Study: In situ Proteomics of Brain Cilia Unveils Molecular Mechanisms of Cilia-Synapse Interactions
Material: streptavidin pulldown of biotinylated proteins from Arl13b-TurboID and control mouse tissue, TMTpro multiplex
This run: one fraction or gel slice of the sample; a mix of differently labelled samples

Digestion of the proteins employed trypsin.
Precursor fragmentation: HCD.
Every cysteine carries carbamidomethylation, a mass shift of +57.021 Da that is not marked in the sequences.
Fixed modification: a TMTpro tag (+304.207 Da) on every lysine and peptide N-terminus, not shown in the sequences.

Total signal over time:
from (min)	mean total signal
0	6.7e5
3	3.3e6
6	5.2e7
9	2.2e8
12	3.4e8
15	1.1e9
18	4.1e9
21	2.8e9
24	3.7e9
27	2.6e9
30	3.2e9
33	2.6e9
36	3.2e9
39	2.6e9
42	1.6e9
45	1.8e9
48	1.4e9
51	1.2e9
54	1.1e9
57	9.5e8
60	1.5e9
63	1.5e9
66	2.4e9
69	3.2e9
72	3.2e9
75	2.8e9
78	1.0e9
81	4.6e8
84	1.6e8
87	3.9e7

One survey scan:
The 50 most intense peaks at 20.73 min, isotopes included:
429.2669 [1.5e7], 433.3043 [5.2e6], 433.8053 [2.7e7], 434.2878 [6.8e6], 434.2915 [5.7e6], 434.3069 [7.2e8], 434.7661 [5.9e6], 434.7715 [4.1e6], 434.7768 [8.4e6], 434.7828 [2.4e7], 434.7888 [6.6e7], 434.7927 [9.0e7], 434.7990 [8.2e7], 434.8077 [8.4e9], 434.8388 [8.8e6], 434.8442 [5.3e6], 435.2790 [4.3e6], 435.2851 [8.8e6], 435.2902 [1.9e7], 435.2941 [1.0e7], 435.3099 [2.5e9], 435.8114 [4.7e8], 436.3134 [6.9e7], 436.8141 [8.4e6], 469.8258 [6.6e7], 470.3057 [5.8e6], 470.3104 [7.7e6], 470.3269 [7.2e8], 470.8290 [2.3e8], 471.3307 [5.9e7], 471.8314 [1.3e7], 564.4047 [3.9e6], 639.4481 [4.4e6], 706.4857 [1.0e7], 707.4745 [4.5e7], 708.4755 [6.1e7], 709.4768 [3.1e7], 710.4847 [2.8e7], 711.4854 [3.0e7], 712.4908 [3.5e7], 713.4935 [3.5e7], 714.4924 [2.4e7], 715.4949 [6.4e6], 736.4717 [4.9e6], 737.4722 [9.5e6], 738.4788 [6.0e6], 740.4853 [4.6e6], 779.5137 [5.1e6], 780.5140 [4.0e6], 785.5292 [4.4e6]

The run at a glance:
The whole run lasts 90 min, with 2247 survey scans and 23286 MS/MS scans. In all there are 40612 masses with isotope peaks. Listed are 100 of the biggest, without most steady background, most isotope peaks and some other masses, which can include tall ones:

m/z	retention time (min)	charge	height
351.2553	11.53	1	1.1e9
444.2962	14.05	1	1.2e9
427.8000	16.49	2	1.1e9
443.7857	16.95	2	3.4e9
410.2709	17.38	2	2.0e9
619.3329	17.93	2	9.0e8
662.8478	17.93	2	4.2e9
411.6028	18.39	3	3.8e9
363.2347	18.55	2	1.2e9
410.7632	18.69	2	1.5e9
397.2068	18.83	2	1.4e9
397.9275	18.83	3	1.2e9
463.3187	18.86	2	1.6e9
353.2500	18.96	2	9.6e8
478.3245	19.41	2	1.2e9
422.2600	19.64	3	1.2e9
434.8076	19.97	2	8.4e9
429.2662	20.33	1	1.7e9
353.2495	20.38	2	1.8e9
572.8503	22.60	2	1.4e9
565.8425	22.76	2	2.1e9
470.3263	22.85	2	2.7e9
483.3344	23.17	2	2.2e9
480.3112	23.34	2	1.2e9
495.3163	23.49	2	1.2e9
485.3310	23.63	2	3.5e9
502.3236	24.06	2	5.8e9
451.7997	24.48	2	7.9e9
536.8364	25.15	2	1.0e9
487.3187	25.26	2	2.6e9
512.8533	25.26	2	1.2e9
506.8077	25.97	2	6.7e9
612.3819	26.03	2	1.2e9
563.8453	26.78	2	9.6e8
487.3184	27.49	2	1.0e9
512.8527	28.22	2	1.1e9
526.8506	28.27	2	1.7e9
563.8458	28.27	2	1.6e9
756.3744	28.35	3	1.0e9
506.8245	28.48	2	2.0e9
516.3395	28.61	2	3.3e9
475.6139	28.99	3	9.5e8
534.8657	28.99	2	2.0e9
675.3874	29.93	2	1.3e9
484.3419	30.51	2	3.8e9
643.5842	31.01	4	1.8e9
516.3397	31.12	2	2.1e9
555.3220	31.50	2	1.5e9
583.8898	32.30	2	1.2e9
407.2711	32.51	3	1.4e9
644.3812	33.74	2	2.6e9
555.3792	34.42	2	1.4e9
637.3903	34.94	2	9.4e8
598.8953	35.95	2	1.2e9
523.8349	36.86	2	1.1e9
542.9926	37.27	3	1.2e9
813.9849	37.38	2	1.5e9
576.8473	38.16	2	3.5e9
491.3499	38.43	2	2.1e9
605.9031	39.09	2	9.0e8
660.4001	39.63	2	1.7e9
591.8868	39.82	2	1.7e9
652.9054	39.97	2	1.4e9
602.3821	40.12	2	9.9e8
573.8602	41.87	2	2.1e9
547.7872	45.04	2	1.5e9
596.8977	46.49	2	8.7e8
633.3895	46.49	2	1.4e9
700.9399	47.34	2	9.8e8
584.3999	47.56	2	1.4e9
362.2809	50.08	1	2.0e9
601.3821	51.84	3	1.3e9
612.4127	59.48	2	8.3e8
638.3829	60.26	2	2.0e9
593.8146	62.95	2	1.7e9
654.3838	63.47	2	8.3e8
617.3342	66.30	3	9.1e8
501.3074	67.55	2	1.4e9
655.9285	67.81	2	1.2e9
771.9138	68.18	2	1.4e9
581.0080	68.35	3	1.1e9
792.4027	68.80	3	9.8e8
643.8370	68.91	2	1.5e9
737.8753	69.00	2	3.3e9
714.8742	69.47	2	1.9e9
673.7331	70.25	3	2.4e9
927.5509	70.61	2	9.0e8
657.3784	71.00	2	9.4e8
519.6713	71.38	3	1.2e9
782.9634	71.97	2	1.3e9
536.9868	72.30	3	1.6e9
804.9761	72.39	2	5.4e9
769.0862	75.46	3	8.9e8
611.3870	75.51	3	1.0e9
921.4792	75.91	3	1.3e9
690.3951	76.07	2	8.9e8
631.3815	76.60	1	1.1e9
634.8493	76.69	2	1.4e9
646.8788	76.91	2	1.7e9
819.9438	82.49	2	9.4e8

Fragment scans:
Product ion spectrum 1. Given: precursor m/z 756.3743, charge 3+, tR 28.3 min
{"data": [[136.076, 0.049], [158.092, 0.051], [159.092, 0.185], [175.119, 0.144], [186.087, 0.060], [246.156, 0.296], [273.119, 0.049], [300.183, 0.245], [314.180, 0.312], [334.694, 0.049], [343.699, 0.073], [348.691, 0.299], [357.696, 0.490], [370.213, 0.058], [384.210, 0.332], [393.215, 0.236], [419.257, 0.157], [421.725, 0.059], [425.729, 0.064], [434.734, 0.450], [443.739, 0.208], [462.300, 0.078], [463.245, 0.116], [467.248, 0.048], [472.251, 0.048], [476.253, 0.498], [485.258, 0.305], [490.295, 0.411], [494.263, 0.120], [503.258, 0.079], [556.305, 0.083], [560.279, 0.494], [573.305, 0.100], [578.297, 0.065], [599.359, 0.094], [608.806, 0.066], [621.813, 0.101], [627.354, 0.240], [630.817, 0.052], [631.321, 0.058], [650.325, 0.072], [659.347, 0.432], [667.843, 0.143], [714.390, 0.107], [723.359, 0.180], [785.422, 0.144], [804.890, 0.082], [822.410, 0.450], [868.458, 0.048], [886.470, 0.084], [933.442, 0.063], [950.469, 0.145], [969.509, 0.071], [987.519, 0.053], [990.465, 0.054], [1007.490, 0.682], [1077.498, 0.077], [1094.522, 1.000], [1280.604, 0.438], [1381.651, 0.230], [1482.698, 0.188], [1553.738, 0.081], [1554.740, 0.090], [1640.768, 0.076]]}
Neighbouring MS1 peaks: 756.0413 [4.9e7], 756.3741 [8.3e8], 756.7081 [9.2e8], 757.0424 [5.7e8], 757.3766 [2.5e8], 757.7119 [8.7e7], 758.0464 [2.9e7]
Fragment assignments:
  175.119 y1
  246.156 y2
  503.258 y5
  560.279 y6
  659.347 y7
  822.410 y8
  950.469 y9
  1007.490 y10
  1094.522 y11
  1280.604 y12
  1381.651 y13
  1482.698 y14
  1553.738 y15
  1640.768 y16
  419.257 b1
  490.295 b2
  627.354 b3
  314.180 b3^2
  714.390 b4
  357.696 b4^2
  785.422 b5
  393.215 b5^2
  886.470 b6
  443.739 b6^2
  987.519 b7
  494.263 b7^2
  630.817 b9^2
  723.359 b11^2
  804.890 b12^2
  158.092 y1-NH3
  933.442 y9-NH3
  990.465 y10-NH3
  1077.498 y11-NH3
  348.691 b4-H2O^2
  384.210 b5-H2O^2
  868.458 b6-H2O
  434.734 b6-H2O^2
  969.509 b7-H2O
  485.258 b7-H2O^2
  578.297 b8-H2O^2
  621.813 b9-H2O^2
  650.325 b10-H2O^2
  462.300 a2
  599.359 a3
  186.087 int(GQ)
  273.119 int(SGQ)
  136.076 imm Y
  159.092 imm W
  631.321 b9^2 isotope
  1554.740 y15 isotope
Putative IDs:
1. NAHSATTWSGQYVGGAEAR (0.99)
From: Streptavidin (P22629, Streptomyces avidinii), a common contaminant

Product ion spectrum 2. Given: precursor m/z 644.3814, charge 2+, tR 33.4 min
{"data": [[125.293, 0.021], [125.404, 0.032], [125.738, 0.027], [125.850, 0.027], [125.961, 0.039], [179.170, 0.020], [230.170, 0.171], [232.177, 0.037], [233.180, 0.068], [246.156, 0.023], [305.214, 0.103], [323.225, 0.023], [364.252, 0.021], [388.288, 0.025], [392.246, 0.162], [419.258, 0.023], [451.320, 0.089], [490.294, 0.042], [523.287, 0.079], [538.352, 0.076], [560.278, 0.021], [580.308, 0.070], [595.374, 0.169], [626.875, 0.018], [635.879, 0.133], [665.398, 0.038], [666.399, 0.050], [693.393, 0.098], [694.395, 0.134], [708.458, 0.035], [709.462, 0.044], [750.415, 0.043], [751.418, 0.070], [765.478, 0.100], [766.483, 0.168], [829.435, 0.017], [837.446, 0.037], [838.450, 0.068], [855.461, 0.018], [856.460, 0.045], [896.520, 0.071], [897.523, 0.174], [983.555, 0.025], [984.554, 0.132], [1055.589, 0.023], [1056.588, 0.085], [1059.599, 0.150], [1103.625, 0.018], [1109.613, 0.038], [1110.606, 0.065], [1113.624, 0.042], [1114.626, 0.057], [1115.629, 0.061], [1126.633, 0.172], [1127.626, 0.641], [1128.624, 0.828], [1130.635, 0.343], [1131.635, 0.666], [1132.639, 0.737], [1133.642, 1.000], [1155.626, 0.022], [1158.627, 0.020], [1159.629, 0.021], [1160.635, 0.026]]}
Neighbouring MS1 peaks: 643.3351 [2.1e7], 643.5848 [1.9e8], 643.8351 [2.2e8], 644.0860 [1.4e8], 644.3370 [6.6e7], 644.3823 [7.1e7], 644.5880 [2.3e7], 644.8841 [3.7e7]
Fragment assignments:
  451.320 y1
  538.352 y2
  595.374 y3
  708.458 y4
  765.478 y5
  896.520 y6
  392.246 b1
  523.287 b2
  580.308 b3
  693.393 b4
  750.415 b5
  837.446 b6
  364.252 a1
  665.398 a4
  305.214 intact tag
Putative IDs:
1. SMGLGSK (0.90)
From: Pyruvate carboxylase, mitochondrial (Pc, Q05920)

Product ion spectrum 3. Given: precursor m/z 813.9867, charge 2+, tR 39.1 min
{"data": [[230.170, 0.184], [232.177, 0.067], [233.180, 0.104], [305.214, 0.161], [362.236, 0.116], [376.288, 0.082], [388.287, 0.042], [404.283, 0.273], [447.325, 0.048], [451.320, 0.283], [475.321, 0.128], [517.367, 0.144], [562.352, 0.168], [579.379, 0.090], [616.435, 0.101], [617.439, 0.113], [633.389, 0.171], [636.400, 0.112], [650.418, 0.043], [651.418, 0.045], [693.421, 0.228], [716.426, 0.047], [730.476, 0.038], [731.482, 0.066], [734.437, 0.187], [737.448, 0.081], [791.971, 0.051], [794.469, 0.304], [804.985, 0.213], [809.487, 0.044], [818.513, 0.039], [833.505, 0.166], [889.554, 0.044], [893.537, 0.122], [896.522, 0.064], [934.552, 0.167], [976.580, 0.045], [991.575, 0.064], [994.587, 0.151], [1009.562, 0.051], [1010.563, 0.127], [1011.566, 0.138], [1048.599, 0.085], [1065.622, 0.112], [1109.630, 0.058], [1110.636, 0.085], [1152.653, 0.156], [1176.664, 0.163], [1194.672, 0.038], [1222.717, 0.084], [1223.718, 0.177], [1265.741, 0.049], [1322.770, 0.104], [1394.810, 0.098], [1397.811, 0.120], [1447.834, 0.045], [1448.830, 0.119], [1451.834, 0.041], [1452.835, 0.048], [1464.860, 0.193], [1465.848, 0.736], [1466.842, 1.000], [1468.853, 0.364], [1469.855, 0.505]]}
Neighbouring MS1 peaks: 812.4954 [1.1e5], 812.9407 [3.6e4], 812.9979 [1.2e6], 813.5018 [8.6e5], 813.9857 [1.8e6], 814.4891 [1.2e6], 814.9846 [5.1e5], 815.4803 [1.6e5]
Fragment assignments:
  451.320 y1
  579.379 y2
  636.400 y3
  693.421 y4
  794.469 y5
  893.537 y6
  994.587 y7
  1065.622 y8
  1152.653 y9
  1265.741 y10
  362.236 b1
  475.321 b2
  562.352 b3
  633.389 b4
  734.437 b5
  833.505 b6
  934.552 b7
  991.575 b8
  1048.599 b9
  1176.664 b10
  976.580 y7-H2O
  716.426 b5-H2O
  447.325 a2
  804.985 p-H2O^2
  305.214 intact tag
Putative IDs:
1. GLSATVTGGQK (0.99)
From: Myelin proteolipid protein (Plp1, P60202)
Likely also present: VLVNSASAQK [z=2] - b2 517.367, b3 616.435, y3 650.418, b4 730.476, y4 737.448, y7 1009.562

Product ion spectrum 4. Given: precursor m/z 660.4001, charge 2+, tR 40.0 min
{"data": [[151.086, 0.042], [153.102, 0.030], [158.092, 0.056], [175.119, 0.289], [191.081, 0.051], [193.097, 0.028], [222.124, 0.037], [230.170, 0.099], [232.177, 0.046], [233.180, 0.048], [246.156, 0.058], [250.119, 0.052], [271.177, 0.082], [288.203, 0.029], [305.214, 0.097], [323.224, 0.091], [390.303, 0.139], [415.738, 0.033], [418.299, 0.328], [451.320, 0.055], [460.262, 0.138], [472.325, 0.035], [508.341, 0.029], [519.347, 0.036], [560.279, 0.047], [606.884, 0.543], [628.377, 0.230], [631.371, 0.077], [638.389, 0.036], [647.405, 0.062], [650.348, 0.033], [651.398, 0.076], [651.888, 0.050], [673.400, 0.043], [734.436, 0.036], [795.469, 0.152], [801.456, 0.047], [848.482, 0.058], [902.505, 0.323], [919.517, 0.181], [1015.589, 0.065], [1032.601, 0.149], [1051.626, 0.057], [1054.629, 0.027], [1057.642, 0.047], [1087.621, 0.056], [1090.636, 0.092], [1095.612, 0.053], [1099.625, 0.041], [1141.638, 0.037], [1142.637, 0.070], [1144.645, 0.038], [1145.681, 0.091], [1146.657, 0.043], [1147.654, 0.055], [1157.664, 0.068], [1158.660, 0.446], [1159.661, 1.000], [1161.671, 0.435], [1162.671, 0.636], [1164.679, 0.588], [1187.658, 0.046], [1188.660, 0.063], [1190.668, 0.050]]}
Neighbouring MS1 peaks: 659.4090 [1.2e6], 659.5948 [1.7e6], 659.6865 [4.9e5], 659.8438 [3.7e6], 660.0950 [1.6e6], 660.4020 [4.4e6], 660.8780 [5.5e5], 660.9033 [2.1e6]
Fragment assignments:
  175.119 y1
  288.203 y2
  472.325 y4
  673.400 y6
  801.456 y7
  902.505 y8
  418.299 b1
  519.347 b2
  647.405 b3
  734.436 b4
  848.482 b5
  919.517 b6
  1032.601 b7
  1145.681 b8
  158.092 y1-NH3
  271.177 y2-NH3
  390.303 a1
  651.398 p-H2O^2
  651.888 p-NH3^2
  305.214 intact tag
Putative IDs:
1. ITQSNAILR (0.99)
From: Glutathione S-transferase Mu 1 (Gstm1, P10649) (or a close relative)

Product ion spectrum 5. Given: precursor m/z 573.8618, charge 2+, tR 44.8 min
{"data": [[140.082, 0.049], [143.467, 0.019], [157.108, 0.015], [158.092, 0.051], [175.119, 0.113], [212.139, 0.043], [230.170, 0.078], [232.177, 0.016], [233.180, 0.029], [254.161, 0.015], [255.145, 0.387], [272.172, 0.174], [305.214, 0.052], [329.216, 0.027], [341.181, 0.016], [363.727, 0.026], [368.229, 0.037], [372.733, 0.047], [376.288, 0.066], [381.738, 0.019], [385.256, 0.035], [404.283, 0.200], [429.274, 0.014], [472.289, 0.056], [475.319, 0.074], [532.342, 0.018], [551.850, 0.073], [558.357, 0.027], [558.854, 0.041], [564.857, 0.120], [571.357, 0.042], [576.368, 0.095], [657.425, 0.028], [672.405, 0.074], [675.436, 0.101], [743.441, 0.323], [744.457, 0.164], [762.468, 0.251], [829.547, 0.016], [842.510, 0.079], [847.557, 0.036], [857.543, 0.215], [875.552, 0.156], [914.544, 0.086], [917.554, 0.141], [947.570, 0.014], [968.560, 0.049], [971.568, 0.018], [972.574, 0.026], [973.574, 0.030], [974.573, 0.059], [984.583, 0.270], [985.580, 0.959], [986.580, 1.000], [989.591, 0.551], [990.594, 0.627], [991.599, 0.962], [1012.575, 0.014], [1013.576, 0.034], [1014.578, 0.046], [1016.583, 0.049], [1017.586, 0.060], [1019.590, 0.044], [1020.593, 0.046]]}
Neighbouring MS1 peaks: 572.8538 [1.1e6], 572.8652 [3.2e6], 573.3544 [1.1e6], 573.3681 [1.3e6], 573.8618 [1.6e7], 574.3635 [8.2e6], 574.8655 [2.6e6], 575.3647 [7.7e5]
Fragment assignments:
  175.119 y1
  272.172 y2
  385.256 y3
  472.289 y4
  571.357 y5
  672.405 y6
  743.441 y7
  404.283 b1
  475.319 b2
  576.368 b3
  675.436 b4
  762.468 b5
  875.552 b6
  157.108 y1-H2O
  158.092 y1-NH3
  254.161 y2-H2O
  255.145 y2-NH3
  368.229 y3-NH3
  558.357 b3-H2O
  657.425 b4-H2O
  744.457 b5-H2O
  857.543 b6-H2O
  376.288 a1
  847.557 a6
  564.857 p-H2O^2
  305.214 intact tag
Putative IDs:
1. VATVSLPR (0.99)
From: Trypsin (P00761, Sus scrofa), a common contaminant

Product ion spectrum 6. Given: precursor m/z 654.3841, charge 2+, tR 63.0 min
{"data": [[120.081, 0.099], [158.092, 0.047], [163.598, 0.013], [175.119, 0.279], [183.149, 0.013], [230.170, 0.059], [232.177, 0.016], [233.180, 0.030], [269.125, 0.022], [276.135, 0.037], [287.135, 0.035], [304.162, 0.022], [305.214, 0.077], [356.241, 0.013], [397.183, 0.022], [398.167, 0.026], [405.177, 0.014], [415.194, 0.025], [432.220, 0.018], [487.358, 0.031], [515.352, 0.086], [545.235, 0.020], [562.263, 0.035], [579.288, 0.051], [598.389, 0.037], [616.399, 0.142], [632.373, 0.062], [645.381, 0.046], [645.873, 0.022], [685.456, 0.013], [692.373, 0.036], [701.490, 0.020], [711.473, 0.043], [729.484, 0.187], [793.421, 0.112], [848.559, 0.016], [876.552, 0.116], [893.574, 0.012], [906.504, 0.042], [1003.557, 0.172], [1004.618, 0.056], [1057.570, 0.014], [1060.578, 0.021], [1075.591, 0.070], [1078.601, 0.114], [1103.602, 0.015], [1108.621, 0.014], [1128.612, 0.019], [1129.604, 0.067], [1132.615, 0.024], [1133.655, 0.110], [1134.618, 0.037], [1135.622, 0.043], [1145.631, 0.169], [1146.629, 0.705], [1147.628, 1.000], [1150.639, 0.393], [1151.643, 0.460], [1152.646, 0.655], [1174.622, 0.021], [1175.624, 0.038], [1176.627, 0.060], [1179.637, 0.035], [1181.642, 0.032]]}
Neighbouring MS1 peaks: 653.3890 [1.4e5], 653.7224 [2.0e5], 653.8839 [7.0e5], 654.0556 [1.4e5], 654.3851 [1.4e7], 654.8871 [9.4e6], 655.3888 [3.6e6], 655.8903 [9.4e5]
Fragment assignments:
  175.119 y1
  304.162 y2
  432.220 y3
  579.288 y4
  692.373 y5
  793.421 y6
  906.504 y7
  515.352 b2
  616.399 b3
  729.484 b4
  876.552 b5
  1004.618 b6
  1133.655 b7
  158.092 y1-NH3
  287.135 y2-NH3
  415.194 y3-NH3
  562.263 y4-NH3
  598.389 b3-H2O
  711.473 b4-H2O
  487.358 a2
  701.490 a4
  848.559 a5
  645.381 p-H2O^2
  645.873 p-NH3^2
  405.177 int(FQE)
  120.081 imm F
  305.214 intact tag
Putative IDs:
1. PITIFQER (0.99)
From: Glyceraldehyde-3-phosphate dehydrogenase (Gapdh, P16858)

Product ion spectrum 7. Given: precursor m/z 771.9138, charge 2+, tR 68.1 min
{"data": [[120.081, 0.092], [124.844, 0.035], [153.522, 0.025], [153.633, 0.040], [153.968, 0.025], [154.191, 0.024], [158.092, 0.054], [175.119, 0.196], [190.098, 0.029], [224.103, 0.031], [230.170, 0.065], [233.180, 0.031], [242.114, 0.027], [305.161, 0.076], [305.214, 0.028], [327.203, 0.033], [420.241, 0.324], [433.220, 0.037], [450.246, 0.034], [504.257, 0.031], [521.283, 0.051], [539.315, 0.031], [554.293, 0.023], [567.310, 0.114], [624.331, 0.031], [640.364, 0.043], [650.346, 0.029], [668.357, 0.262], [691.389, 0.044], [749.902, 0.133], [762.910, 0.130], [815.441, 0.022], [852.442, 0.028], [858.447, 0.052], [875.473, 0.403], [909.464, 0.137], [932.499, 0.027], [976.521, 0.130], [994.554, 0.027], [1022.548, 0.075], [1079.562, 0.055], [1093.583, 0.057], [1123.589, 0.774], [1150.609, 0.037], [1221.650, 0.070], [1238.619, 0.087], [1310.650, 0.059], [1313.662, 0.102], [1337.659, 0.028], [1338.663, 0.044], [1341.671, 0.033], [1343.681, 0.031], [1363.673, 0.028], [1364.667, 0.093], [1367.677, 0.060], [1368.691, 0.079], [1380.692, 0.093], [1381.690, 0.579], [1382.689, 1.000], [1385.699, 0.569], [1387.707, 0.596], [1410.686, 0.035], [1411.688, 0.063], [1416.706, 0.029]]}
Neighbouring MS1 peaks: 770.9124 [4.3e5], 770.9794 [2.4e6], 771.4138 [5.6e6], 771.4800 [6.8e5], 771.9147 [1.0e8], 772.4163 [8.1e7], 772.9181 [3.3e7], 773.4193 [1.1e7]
Fragment assignments:
  175.119 y1
  450.246 y4
  521.283 y5
  691.389 y7
  875.473 y9
  976.521 y10
  1123.589 y11
  420.241 b1
  567.310 b2
  668.357 b3
  852.442 b5
  909.464 b6
  1022.548 b7
  1093.583 b8
  1150.609 b9
  1221.650 b10
  158.092 y1-NH3
  305.161 y2-NH3
  433.220 y4-NH3
  504.257 y5-NH3
  858.447 y9-NH3
  650.346 b3-H2O
  539.315 a2
  640.364 a3
  994.554 a7
  762.910 p-H2O^2
  224.103 int(PSG-H2O)
  242.114 int(PSG)
  120.081 imm F
  305.214 intact tag
Putative IDs:
1. DFTPSGIAGAFR (0.99)
From: ATP synthase F(0) complex subunit f, mitochondrial (Atp5mf, P56135)

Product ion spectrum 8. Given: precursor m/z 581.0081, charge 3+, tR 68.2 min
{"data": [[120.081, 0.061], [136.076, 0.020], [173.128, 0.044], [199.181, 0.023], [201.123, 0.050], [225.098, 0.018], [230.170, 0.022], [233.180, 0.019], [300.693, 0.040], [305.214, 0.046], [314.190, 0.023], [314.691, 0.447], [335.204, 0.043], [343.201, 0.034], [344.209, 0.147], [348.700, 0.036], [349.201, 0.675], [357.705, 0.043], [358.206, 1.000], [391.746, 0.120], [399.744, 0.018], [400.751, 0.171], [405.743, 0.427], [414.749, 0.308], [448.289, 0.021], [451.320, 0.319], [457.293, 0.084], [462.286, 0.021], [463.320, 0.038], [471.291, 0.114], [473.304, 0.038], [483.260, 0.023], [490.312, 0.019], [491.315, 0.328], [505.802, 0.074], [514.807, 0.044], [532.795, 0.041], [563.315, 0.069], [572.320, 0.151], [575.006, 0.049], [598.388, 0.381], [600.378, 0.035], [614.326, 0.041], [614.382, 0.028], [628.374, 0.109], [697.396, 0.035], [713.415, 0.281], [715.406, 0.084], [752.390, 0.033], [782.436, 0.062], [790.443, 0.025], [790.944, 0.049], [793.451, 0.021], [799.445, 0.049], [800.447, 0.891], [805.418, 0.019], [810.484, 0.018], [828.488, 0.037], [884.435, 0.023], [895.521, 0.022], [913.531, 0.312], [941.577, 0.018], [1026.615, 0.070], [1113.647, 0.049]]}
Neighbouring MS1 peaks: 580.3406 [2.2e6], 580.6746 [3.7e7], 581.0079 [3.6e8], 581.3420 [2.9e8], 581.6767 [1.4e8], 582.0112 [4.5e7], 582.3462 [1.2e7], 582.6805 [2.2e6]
Fragment assignments:
  451.320 y1
  598.388 y2
  713.415 y3
  800.447 y4
  913.531 y5
  1026.615 y6
  1113.647 y7
  491.315 b2
  628.374 b3
  314.691 b3^2
  715.406 b4
  358.206 b4^2
  828.488 b5
  414.749 b5^2
  941.577 b6
  471.291 b6^2
  514.807 b7^2
  572.320 b8^2
  348.700 y3-NH3^2
  782.436 y4-H2O
  895.521 y5-H2O
  473.304 b2-H2O
  697.396 b4-H2O
  349.201 b4-H2O^2
  810.484 b5-H2O
  405.743 b5-H2O^2
  462.286 b6-H2O^2
  505.802 b7-H2O^2
  563.315 b8-H2O^2
  463.320 a2
  600.378 a3
  575.006 p-H2O^3
  173.128 int(SL-CO)
  201.123 int(SL)
  225.098 int(HS)
  120.081 imm F
  305.214 intact tag
Putative IDs:
1. SVHSLISDFK (0.99)
From: Syntaxin-binding protein 1 (Stxbp1, O08599)

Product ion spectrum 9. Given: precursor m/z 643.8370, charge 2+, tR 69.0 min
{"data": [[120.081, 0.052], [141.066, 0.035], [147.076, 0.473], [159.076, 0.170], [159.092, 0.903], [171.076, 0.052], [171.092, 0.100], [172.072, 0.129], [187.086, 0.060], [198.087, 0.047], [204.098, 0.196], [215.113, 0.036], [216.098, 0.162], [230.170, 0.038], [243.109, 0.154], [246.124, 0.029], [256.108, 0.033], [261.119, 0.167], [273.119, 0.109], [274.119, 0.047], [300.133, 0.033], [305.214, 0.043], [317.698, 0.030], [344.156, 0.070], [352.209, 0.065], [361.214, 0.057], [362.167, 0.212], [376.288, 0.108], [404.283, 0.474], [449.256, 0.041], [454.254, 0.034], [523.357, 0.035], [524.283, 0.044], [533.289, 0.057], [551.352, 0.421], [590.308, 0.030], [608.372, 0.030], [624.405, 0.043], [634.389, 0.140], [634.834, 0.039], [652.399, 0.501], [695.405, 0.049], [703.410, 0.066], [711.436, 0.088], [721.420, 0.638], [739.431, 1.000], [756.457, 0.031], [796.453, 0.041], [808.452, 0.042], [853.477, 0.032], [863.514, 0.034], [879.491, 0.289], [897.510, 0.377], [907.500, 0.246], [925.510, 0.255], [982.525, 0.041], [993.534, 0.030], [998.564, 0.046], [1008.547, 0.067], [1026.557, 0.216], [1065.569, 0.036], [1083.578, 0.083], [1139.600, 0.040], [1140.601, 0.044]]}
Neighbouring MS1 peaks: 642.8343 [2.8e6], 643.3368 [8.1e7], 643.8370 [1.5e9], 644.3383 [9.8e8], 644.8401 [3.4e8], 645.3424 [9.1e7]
Fragment assignments:
  147.076 y2
  204.098 y3
  261.119 y4
  362.167 y5
  404.283 b1
  551.352 b2
  652.399 b3
  739.431 b4
  925.510 b5
  1026.557 b6
  1083.578 b7
  1140.601 b8
  243.109 y4-H2O
  344.156 y5-H2O
  634.389 b3-H2O
  721.420 b4-H2O
  907.500 b5-H2O
  1008.547 b6-H2O
  1065.569 b7-H2O
  376.288 a1
  523.357 a2
  624.405 a3
  711.436 a4
  897.510 a5
  998.564 a6
  634.834 p-H2O^2
  141.066 int(TG-H2O)
  159.076 int(TG)
  172.072 int(GGG)
  198.087 int(TGG-H2O)
  216.098 int(TGG)
  246.124 int(SW-CO)
  256.108 int(SW-H2O)
  273.119 int(TGGG)
  274.119 int(SW)
  120.081 imm F
  159.092 imm W
  305.214 intact tag
Putative IDs:
1. VFTSWTGGGA (0.99)
From: Protease 1 (P15636, Achromobacter lyticus), a common contaminant

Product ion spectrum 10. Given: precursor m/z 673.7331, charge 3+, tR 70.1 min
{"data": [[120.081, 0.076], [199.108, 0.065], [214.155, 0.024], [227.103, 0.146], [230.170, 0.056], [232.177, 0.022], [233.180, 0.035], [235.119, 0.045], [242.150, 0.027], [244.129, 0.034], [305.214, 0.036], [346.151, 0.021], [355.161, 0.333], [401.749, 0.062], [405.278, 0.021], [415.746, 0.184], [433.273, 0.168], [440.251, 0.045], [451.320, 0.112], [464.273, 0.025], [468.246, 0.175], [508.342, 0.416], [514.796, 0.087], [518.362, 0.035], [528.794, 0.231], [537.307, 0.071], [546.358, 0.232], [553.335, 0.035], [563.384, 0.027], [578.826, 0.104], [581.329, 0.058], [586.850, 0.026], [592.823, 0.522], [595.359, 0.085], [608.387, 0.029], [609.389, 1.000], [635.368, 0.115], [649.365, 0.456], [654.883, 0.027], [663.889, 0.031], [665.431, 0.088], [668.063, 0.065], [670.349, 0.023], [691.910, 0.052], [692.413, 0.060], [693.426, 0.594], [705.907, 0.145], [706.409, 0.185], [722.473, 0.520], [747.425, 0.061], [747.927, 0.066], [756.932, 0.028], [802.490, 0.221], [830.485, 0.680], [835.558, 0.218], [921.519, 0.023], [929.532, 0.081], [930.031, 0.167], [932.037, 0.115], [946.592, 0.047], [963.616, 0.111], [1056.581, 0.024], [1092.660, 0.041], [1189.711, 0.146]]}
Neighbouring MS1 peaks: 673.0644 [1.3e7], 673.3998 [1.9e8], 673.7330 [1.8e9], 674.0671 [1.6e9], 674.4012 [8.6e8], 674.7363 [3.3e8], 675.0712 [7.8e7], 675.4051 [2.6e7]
Fragment assignments:
  451.320 y1
  508.342 y2
  609.389 y3
  722.473 y4
  835.558 y5
  963.616 y6
  1092.660 y7
  1189.711 y8
  595.359 y8^2
  663.889 y9^2
  433.273 b1
  546.358 b2
  693.426 b3
  830.485 b4
  415.746 b4^2
  464.273 b5^2
  1056.581 b6
  528.794 b6^2
  592.823 b7^2
  649.365 b8^2
  705.907 b9^2
  946.592 y6-NH3
  586.850 y8-NH3^2
  654.883 y9-H2O^2
  747.425 b10-H2O^2
  405.278 a1
  518.362 a2
  665.431 a3
  802.490 a4
  668.063 p-NH3^3
  199.108 int(PE-CO)
  214.155 int(QL-CO)
  227.103 int(PE)
  235.119 int(HP)
  242.150 int(QL)
  355.161 int(PEQ)
  468.246 int(PEQL)
  581.329 int(PEQLI)
  120.081 imm F
  305.214 intact tag
  706.409 b9^2 isotope
  747.927 b10-H2O^2 isotope
Putative IDs:
1. QLFHPEQLITGK (0.99)
From: Tubulin alpha-1A chain (Tuba1a, P68369) (or a close relative)

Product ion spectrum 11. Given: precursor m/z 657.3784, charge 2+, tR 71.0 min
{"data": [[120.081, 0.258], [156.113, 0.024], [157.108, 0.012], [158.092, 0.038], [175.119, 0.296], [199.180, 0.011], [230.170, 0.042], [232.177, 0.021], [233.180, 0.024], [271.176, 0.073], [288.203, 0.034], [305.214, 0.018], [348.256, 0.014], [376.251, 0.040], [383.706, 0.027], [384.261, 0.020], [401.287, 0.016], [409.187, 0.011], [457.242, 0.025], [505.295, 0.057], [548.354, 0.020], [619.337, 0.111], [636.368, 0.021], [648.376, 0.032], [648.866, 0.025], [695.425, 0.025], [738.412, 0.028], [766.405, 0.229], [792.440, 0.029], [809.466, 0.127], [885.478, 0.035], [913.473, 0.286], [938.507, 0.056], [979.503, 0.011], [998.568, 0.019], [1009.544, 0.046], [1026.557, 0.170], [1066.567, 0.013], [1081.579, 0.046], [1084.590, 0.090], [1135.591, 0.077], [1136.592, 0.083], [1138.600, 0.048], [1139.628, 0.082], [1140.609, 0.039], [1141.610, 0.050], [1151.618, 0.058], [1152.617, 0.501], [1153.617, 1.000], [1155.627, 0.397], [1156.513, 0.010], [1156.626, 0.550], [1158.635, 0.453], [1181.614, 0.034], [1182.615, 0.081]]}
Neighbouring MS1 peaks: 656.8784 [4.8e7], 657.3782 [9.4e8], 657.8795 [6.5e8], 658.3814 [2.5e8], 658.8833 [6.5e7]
Fragment assignments:
  175.119 y1
  288.203 y2
  401.287 y3
  548.354 y4
  695.425 y5
  809.466 y6
  938.507 y7
  376.251 b1
  505.295 b2
  619.337 b3
  766.405 b4
  913.473 b5
  1026.557 b6
  157.108 y1-H2O
  158.092 y1-NH3
  271.176 y2-NH3
  384.261 y3-NH3
  792.440 y6-NH3
  348.256 a1
  738.412 a4
  885.478 a5
  998.568 a6
  648.376 p-H2O^2
  648.866 p-NH3^2
  409.187 int(NFF)
  120.081 imm F
  305.214 intact tag
Putative IDs:
1. AENFFILR (0.99)
From: Actin-related protein 2/3 complex subunit 4 (Arpc4, P59999)

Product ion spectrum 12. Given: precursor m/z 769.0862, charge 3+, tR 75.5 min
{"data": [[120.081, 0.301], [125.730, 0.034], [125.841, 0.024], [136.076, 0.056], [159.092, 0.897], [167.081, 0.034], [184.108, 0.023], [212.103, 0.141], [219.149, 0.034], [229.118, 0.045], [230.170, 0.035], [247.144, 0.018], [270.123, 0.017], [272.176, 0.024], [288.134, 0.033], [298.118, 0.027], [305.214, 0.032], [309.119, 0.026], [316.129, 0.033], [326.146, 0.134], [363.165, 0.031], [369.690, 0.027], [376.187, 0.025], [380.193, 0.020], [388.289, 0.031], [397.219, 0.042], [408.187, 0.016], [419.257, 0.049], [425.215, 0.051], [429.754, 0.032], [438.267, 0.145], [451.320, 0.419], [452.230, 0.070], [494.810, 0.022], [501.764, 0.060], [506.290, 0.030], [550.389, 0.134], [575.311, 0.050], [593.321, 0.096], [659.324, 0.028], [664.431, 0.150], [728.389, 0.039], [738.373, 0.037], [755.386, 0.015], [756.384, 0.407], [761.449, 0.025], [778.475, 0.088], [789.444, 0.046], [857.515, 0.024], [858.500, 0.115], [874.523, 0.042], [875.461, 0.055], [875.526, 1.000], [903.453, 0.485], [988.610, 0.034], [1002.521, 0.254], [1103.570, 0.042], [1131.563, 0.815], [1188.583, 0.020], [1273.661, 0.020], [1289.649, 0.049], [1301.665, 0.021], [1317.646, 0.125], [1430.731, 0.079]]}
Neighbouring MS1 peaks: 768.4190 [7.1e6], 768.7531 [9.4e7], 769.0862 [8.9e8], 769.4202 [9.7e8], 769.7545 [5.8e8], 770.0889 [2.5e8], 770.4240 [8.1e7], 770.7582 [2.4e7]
Fragment assignments:
  451.320 y1
  550.389 y2
  664.431 y3
  778.475 y4
  875.526 y5
  438.267 y5^2
  988.610 y6
  494.810 y6^2
  419.257 b1
  506.290 b2
  593.321 b3
  756.384 b4
  903.453 b5
  1002.521 b6
  1131.563 b7
  1317.646 b8
  1430.731 b9
  761.449 y4-NH3
  858.500 y5-NH3
  429.754 y5-NH3^2
  575.311 b3-H2O
  738.373 b4-H2O
  728.389 a4
  875.461 a5
  1103.570 a7
  1289.649 a8
  184.108 int(PN-CO)
  212.103 int(PN)
  219.149 int(FV-CO)
  229.118 int(VE)
  247.144 int(FV)
  288.134 int(EW-CO)
  298.118 int(EW-H2O)
  316.129 int(EW)
  326.146 int(PNN)
  376.187 int(FVE)
  425.215 int(PNNV)
  120.081 imm F
  136.076 imm Y
  159.092 imm W
  305.214 intact tag
Putative IDs:
1. NSSYFVEWIPNNVK (0.99)
From: Tubulin beta-2A chain (Tubb2a, Q7TMM9) (or a close relative)

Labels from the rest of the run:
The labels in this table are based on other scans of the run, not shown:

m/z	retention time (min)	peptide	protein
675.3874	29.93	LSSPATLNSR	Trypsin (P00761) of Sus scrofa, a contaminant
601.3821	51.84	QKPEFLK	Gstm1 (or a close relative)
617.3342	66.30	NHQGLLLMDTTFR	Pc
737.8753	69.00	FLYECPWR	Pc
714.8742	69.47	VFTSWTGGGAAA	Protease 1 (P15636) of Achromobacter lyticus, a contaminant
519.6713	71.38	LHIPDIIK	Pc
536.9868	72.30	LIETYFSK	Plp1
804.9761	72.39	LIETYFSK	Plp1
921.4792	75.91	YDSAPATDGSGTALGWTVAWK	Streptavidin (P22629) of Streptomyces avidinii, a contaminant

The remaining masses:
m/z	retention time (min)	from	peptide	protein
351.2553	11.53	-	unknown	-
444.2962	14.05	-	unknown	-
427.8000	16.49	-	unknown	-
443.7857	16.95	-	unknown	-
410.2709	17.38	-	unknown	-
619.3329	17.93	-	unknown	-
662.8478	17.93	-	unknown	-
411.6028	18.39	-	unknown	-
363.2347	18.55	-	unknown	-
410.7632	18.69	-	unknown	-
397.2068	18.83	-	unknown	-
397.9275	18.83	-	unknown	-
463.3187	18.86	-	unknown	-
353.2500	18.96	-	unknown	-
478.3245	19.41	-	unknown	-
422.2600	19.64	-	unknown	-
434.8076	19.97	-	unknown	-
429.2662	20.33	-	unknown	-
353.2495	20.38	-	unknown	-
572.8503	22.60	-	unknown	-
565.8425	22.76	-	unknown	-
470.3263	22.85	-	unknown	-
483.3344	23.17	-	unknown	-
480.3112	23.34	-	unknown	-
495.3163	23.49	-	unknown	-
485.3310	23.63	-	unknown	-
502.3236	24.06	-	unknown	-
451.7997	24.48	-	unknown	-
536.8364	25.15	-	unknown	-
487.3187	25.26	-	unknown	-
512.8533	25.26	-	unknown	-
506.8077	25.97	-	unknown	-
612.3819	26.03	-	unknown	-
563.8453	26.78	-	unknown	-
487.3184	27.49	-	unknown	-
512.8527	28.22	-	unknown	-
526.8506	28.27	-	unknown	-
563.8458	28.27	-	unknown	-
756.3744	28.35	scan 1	NAHSATTWSGQYVGGAEAR	Streptavidin (P22629) of Streptomyces avidinii, a contaminant
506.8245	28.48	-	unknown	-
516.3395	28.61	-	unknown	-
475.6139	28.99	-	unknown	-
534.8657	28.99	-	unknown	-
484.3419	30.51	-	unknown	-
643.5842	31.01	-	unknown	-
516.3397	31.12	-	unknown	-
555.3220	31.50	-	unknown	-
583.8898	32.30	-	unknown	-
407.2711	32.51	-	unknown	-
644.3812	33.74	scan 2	SMGLGSK	Pc
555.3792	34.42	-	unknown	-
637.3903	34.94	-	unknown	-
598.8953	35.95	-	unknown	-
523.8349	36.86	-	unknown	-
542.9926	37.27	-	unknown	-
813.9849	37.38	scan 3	GLSATVTGGQK	Plp1
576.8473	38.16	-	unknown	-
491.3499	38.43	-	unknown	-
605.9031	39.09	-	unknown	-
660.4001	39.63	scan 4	ITQSNAILR	Gstm1 (or a close relative)
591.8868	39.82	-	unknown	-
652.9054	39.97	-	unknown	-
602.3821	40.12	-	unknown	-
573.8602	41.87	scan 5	VATVSLPR	Trypsin (P00761) of Sus scrofa, a contaminant
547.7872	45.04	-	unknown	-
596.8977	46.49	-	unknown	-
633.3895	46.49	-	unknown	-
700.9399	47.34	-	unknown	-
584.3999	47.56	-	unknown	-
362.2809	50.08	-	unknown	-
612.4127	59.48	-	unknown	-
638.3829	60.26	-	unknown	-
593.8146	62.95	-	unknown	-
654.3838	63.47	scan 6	PITIFQER	Gapdh
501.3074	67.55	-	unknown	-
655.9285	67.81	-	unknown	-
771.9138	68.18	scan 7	DFTPSGIAGAFR	Atp5mf
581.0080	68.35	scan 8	SVHSLISDFK	Stxbp1
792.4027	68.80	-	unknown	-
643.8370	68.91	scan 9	VFTSWTGGGA	Protease 1 (P15636) of Achromobacter lyticus, a contaminant
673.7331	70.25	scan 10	QLFHPEQLITGK	Tuba1a (or a close relative)
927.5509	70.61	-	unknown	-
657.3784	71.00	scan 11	AENFFILR	Arpc4
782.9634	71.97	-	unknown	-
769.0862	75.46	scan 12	NSSYFVEWIPNNVK	Tubb2a (or a close relative)
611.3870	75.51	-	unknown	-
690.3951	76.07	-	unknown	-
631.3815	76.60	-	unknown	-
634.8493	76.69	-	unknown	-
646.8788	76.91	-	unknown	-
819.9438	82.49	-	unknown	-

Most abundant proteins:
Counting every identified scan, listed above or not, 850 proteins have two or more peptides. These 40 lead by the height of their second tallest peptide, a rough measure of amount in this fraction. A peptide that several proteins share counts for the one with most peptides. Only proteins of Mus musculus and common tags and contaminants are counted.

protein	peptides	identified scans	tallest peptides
Pyruvate carboxylase, mitochondrial (Pc, Q05920)	73	138	3.3e9 2.6e9 1.2e9
Tubulin alpha-1A chain (Tuba1a, P68369) (or a close relative)	22	36	2.4e9 1.7e9 1.9e8
Protease 1 (P15636, Achromobacter lyticus), a common contaminant	34	71	1.9e9 1.5e9 4.6e8
Myelin proteolipid protein (Plp1, P60202)	12	30	1.6e9 1.5e9 6.7e8
Trypsin (P00761, Sus scrofa), a common contaminant	11	36	2.1e9 1.3e9 6.0e8
Glutathione S-transferase Mu 1 (Gstm1, P10649)	10	17	1.7e9 1.3e9 1.5e7
Streptavidin (P22629, Streptomyces avidinii), a common contaminant	34	141	1.3e9 1.0e9 3.5e8
Citrate synthase, mitochondrial (Cs, Q9CZU6)	24	42	2.6e9 5.2e8 5.1e8
Tubulin beta-2A chain (Tubb2a, Q7TMM9)	21	34	8.9e8 3.9e8 3.4e7
Glyceraldehyde-3-phosphate dehydrogenase (Gapdh, P16858)	25	42	8.3e8 3.6e8 3.0e8
Cytochrome c oxidase subunit NDUFA4 (Ndufa4, Q62425)	3	5	6.2e8 3.4e8 2.3e6
ADP/ATP translocase 2 (Slc25a5, P51881)	3	5	5.0e8 3.4e8 5.8e5
Sodium/potassium-transporting ATPase subunit alpha-3 (Atp1a3, Q6PIC6)	20	39	3.3e8 3.1e8 2.7e8
V-type proton ATPase subunit B, brain isoform (Atp6v1b2, P62814)	8	9	3.0e8 2.8e8 7.3e6
Syntaxin-binding protein 1 (Stxbp1, O08599)	32	50	1.1e9 2.6e8 2.4e8
Aspartate aminotransferase, mitochondrial (Got2, P05202)	15	22	3.3e8 2.6e8 7.6e7
ATP synthase peripheral stalk subunit OSCP, mitochondrial (Atp5po, Q9DB20)	16	21	3.5e8 2.6e8 1.9e8
Sodium/potassium-transporting ATPase subunit beta-1 (Atp1b1, P14094)	3	6	3.0e8 2.6e8 1.1e6
Voltage-gated potassium channel subunit beta-2 (Kcnab2, P62482)	10	13	3.0e8 2.2e8 2.1e7
ADP/ATP translocase 1 (Slc25a4, P48962)	14	21	4.1e8 2.1e8 3.2e7
Pyruvate dehydrogenase E1 component subunit beta, mitochondrial (Pdhb, Q9D051)	5	7	4.1e8 2.1e8 1.0e8
Spectrin beta chain, non-erythrocytic 1 (Sptbn1, Q62261)	17	19	2.1e8 1.8e8 5.3e7
ATP synthase F(1) complex subunit alpha, mitochondrial (Atp5f1a, Q03265)	13	14	1.9e8 1.8e8 6.2e7
Propionyl-CoA carboxylase alpha chain, mitochondrial (Pcca, Q91ZA3)	31	43	6.6e8 1.7e8 1.1e8
V-type proton ATPase catalytic subunit A (Atp6v1a, P50516)	11	16	6.1e8 1.7e8 2.8e7
Heat shock protein HSP 90-alpha (Hsp90aa1, P07901)	9	13	2.2e8 1.7e8 1.6e8
Cytoplasmic dynein 1 heavy chain 1 (Dync1h1, Q9JHU4)	56	75	2.1e8 1.5e8 1.2e8
Reticulon-1 (Rtn1, Q8K0T0)	10	15	7.0e8 1.5e8 1.4e8
Elongation factor 1-alpha 2 (Eef1a2, P62631)	8	11	2.0e8 1.5e8 1.0e7
Actin-related protein 2/3 complex subunit 4 (Arpc4, P59999)	4	4	9.4e8 1.5e8 2.6e7
cAMP-dependent protein kinase catalytic subunit beta (Prkacb, P68181) (or a close relative)	5	6	2.0e8 1.4e8 5.2e6
Ryanodine receptor 2 (Ryr2, E9Q401)	43	50	1.7e8 1.3e8 1.3e8
Gamma-enolase (Eno2, P17183)	15	20	4.1e8 1.3e8 6.8e7
Eukaryotic initiation factor 4A-II (Eif4a2, P10630)	3	4	1.9e8 1.3e8 1.4e6
Dynamin-1 (Dnm1, P39053)	19	25	2.0e8 1.2e8 4.0e7
Serine/threonine-protein phosphatase 2A 65 kDa regulatory subunit A alpha isoform (Ppp2r1a, Q76MZ3)	13	16	4.3e8 1.2e8 1.1e7
Glycerol-3-phosphate dehydrogenase, mitochondrial (Gpd2, Q64521)	15	18	2.4e8 1.1e8 7.5e7
Glutamine synthetase (Glul, P15105)	8	12	1.6e8 1.1e8 5.5e6
Large ribosomal subunit protein uL30 (Rpl7, P14148)	5	11	1.2e8 1.1e8 7.5e7
Vesicle-fusing ATPase (Nsf, P46460)	22	27	6.3e8 1.0e8 8.1e7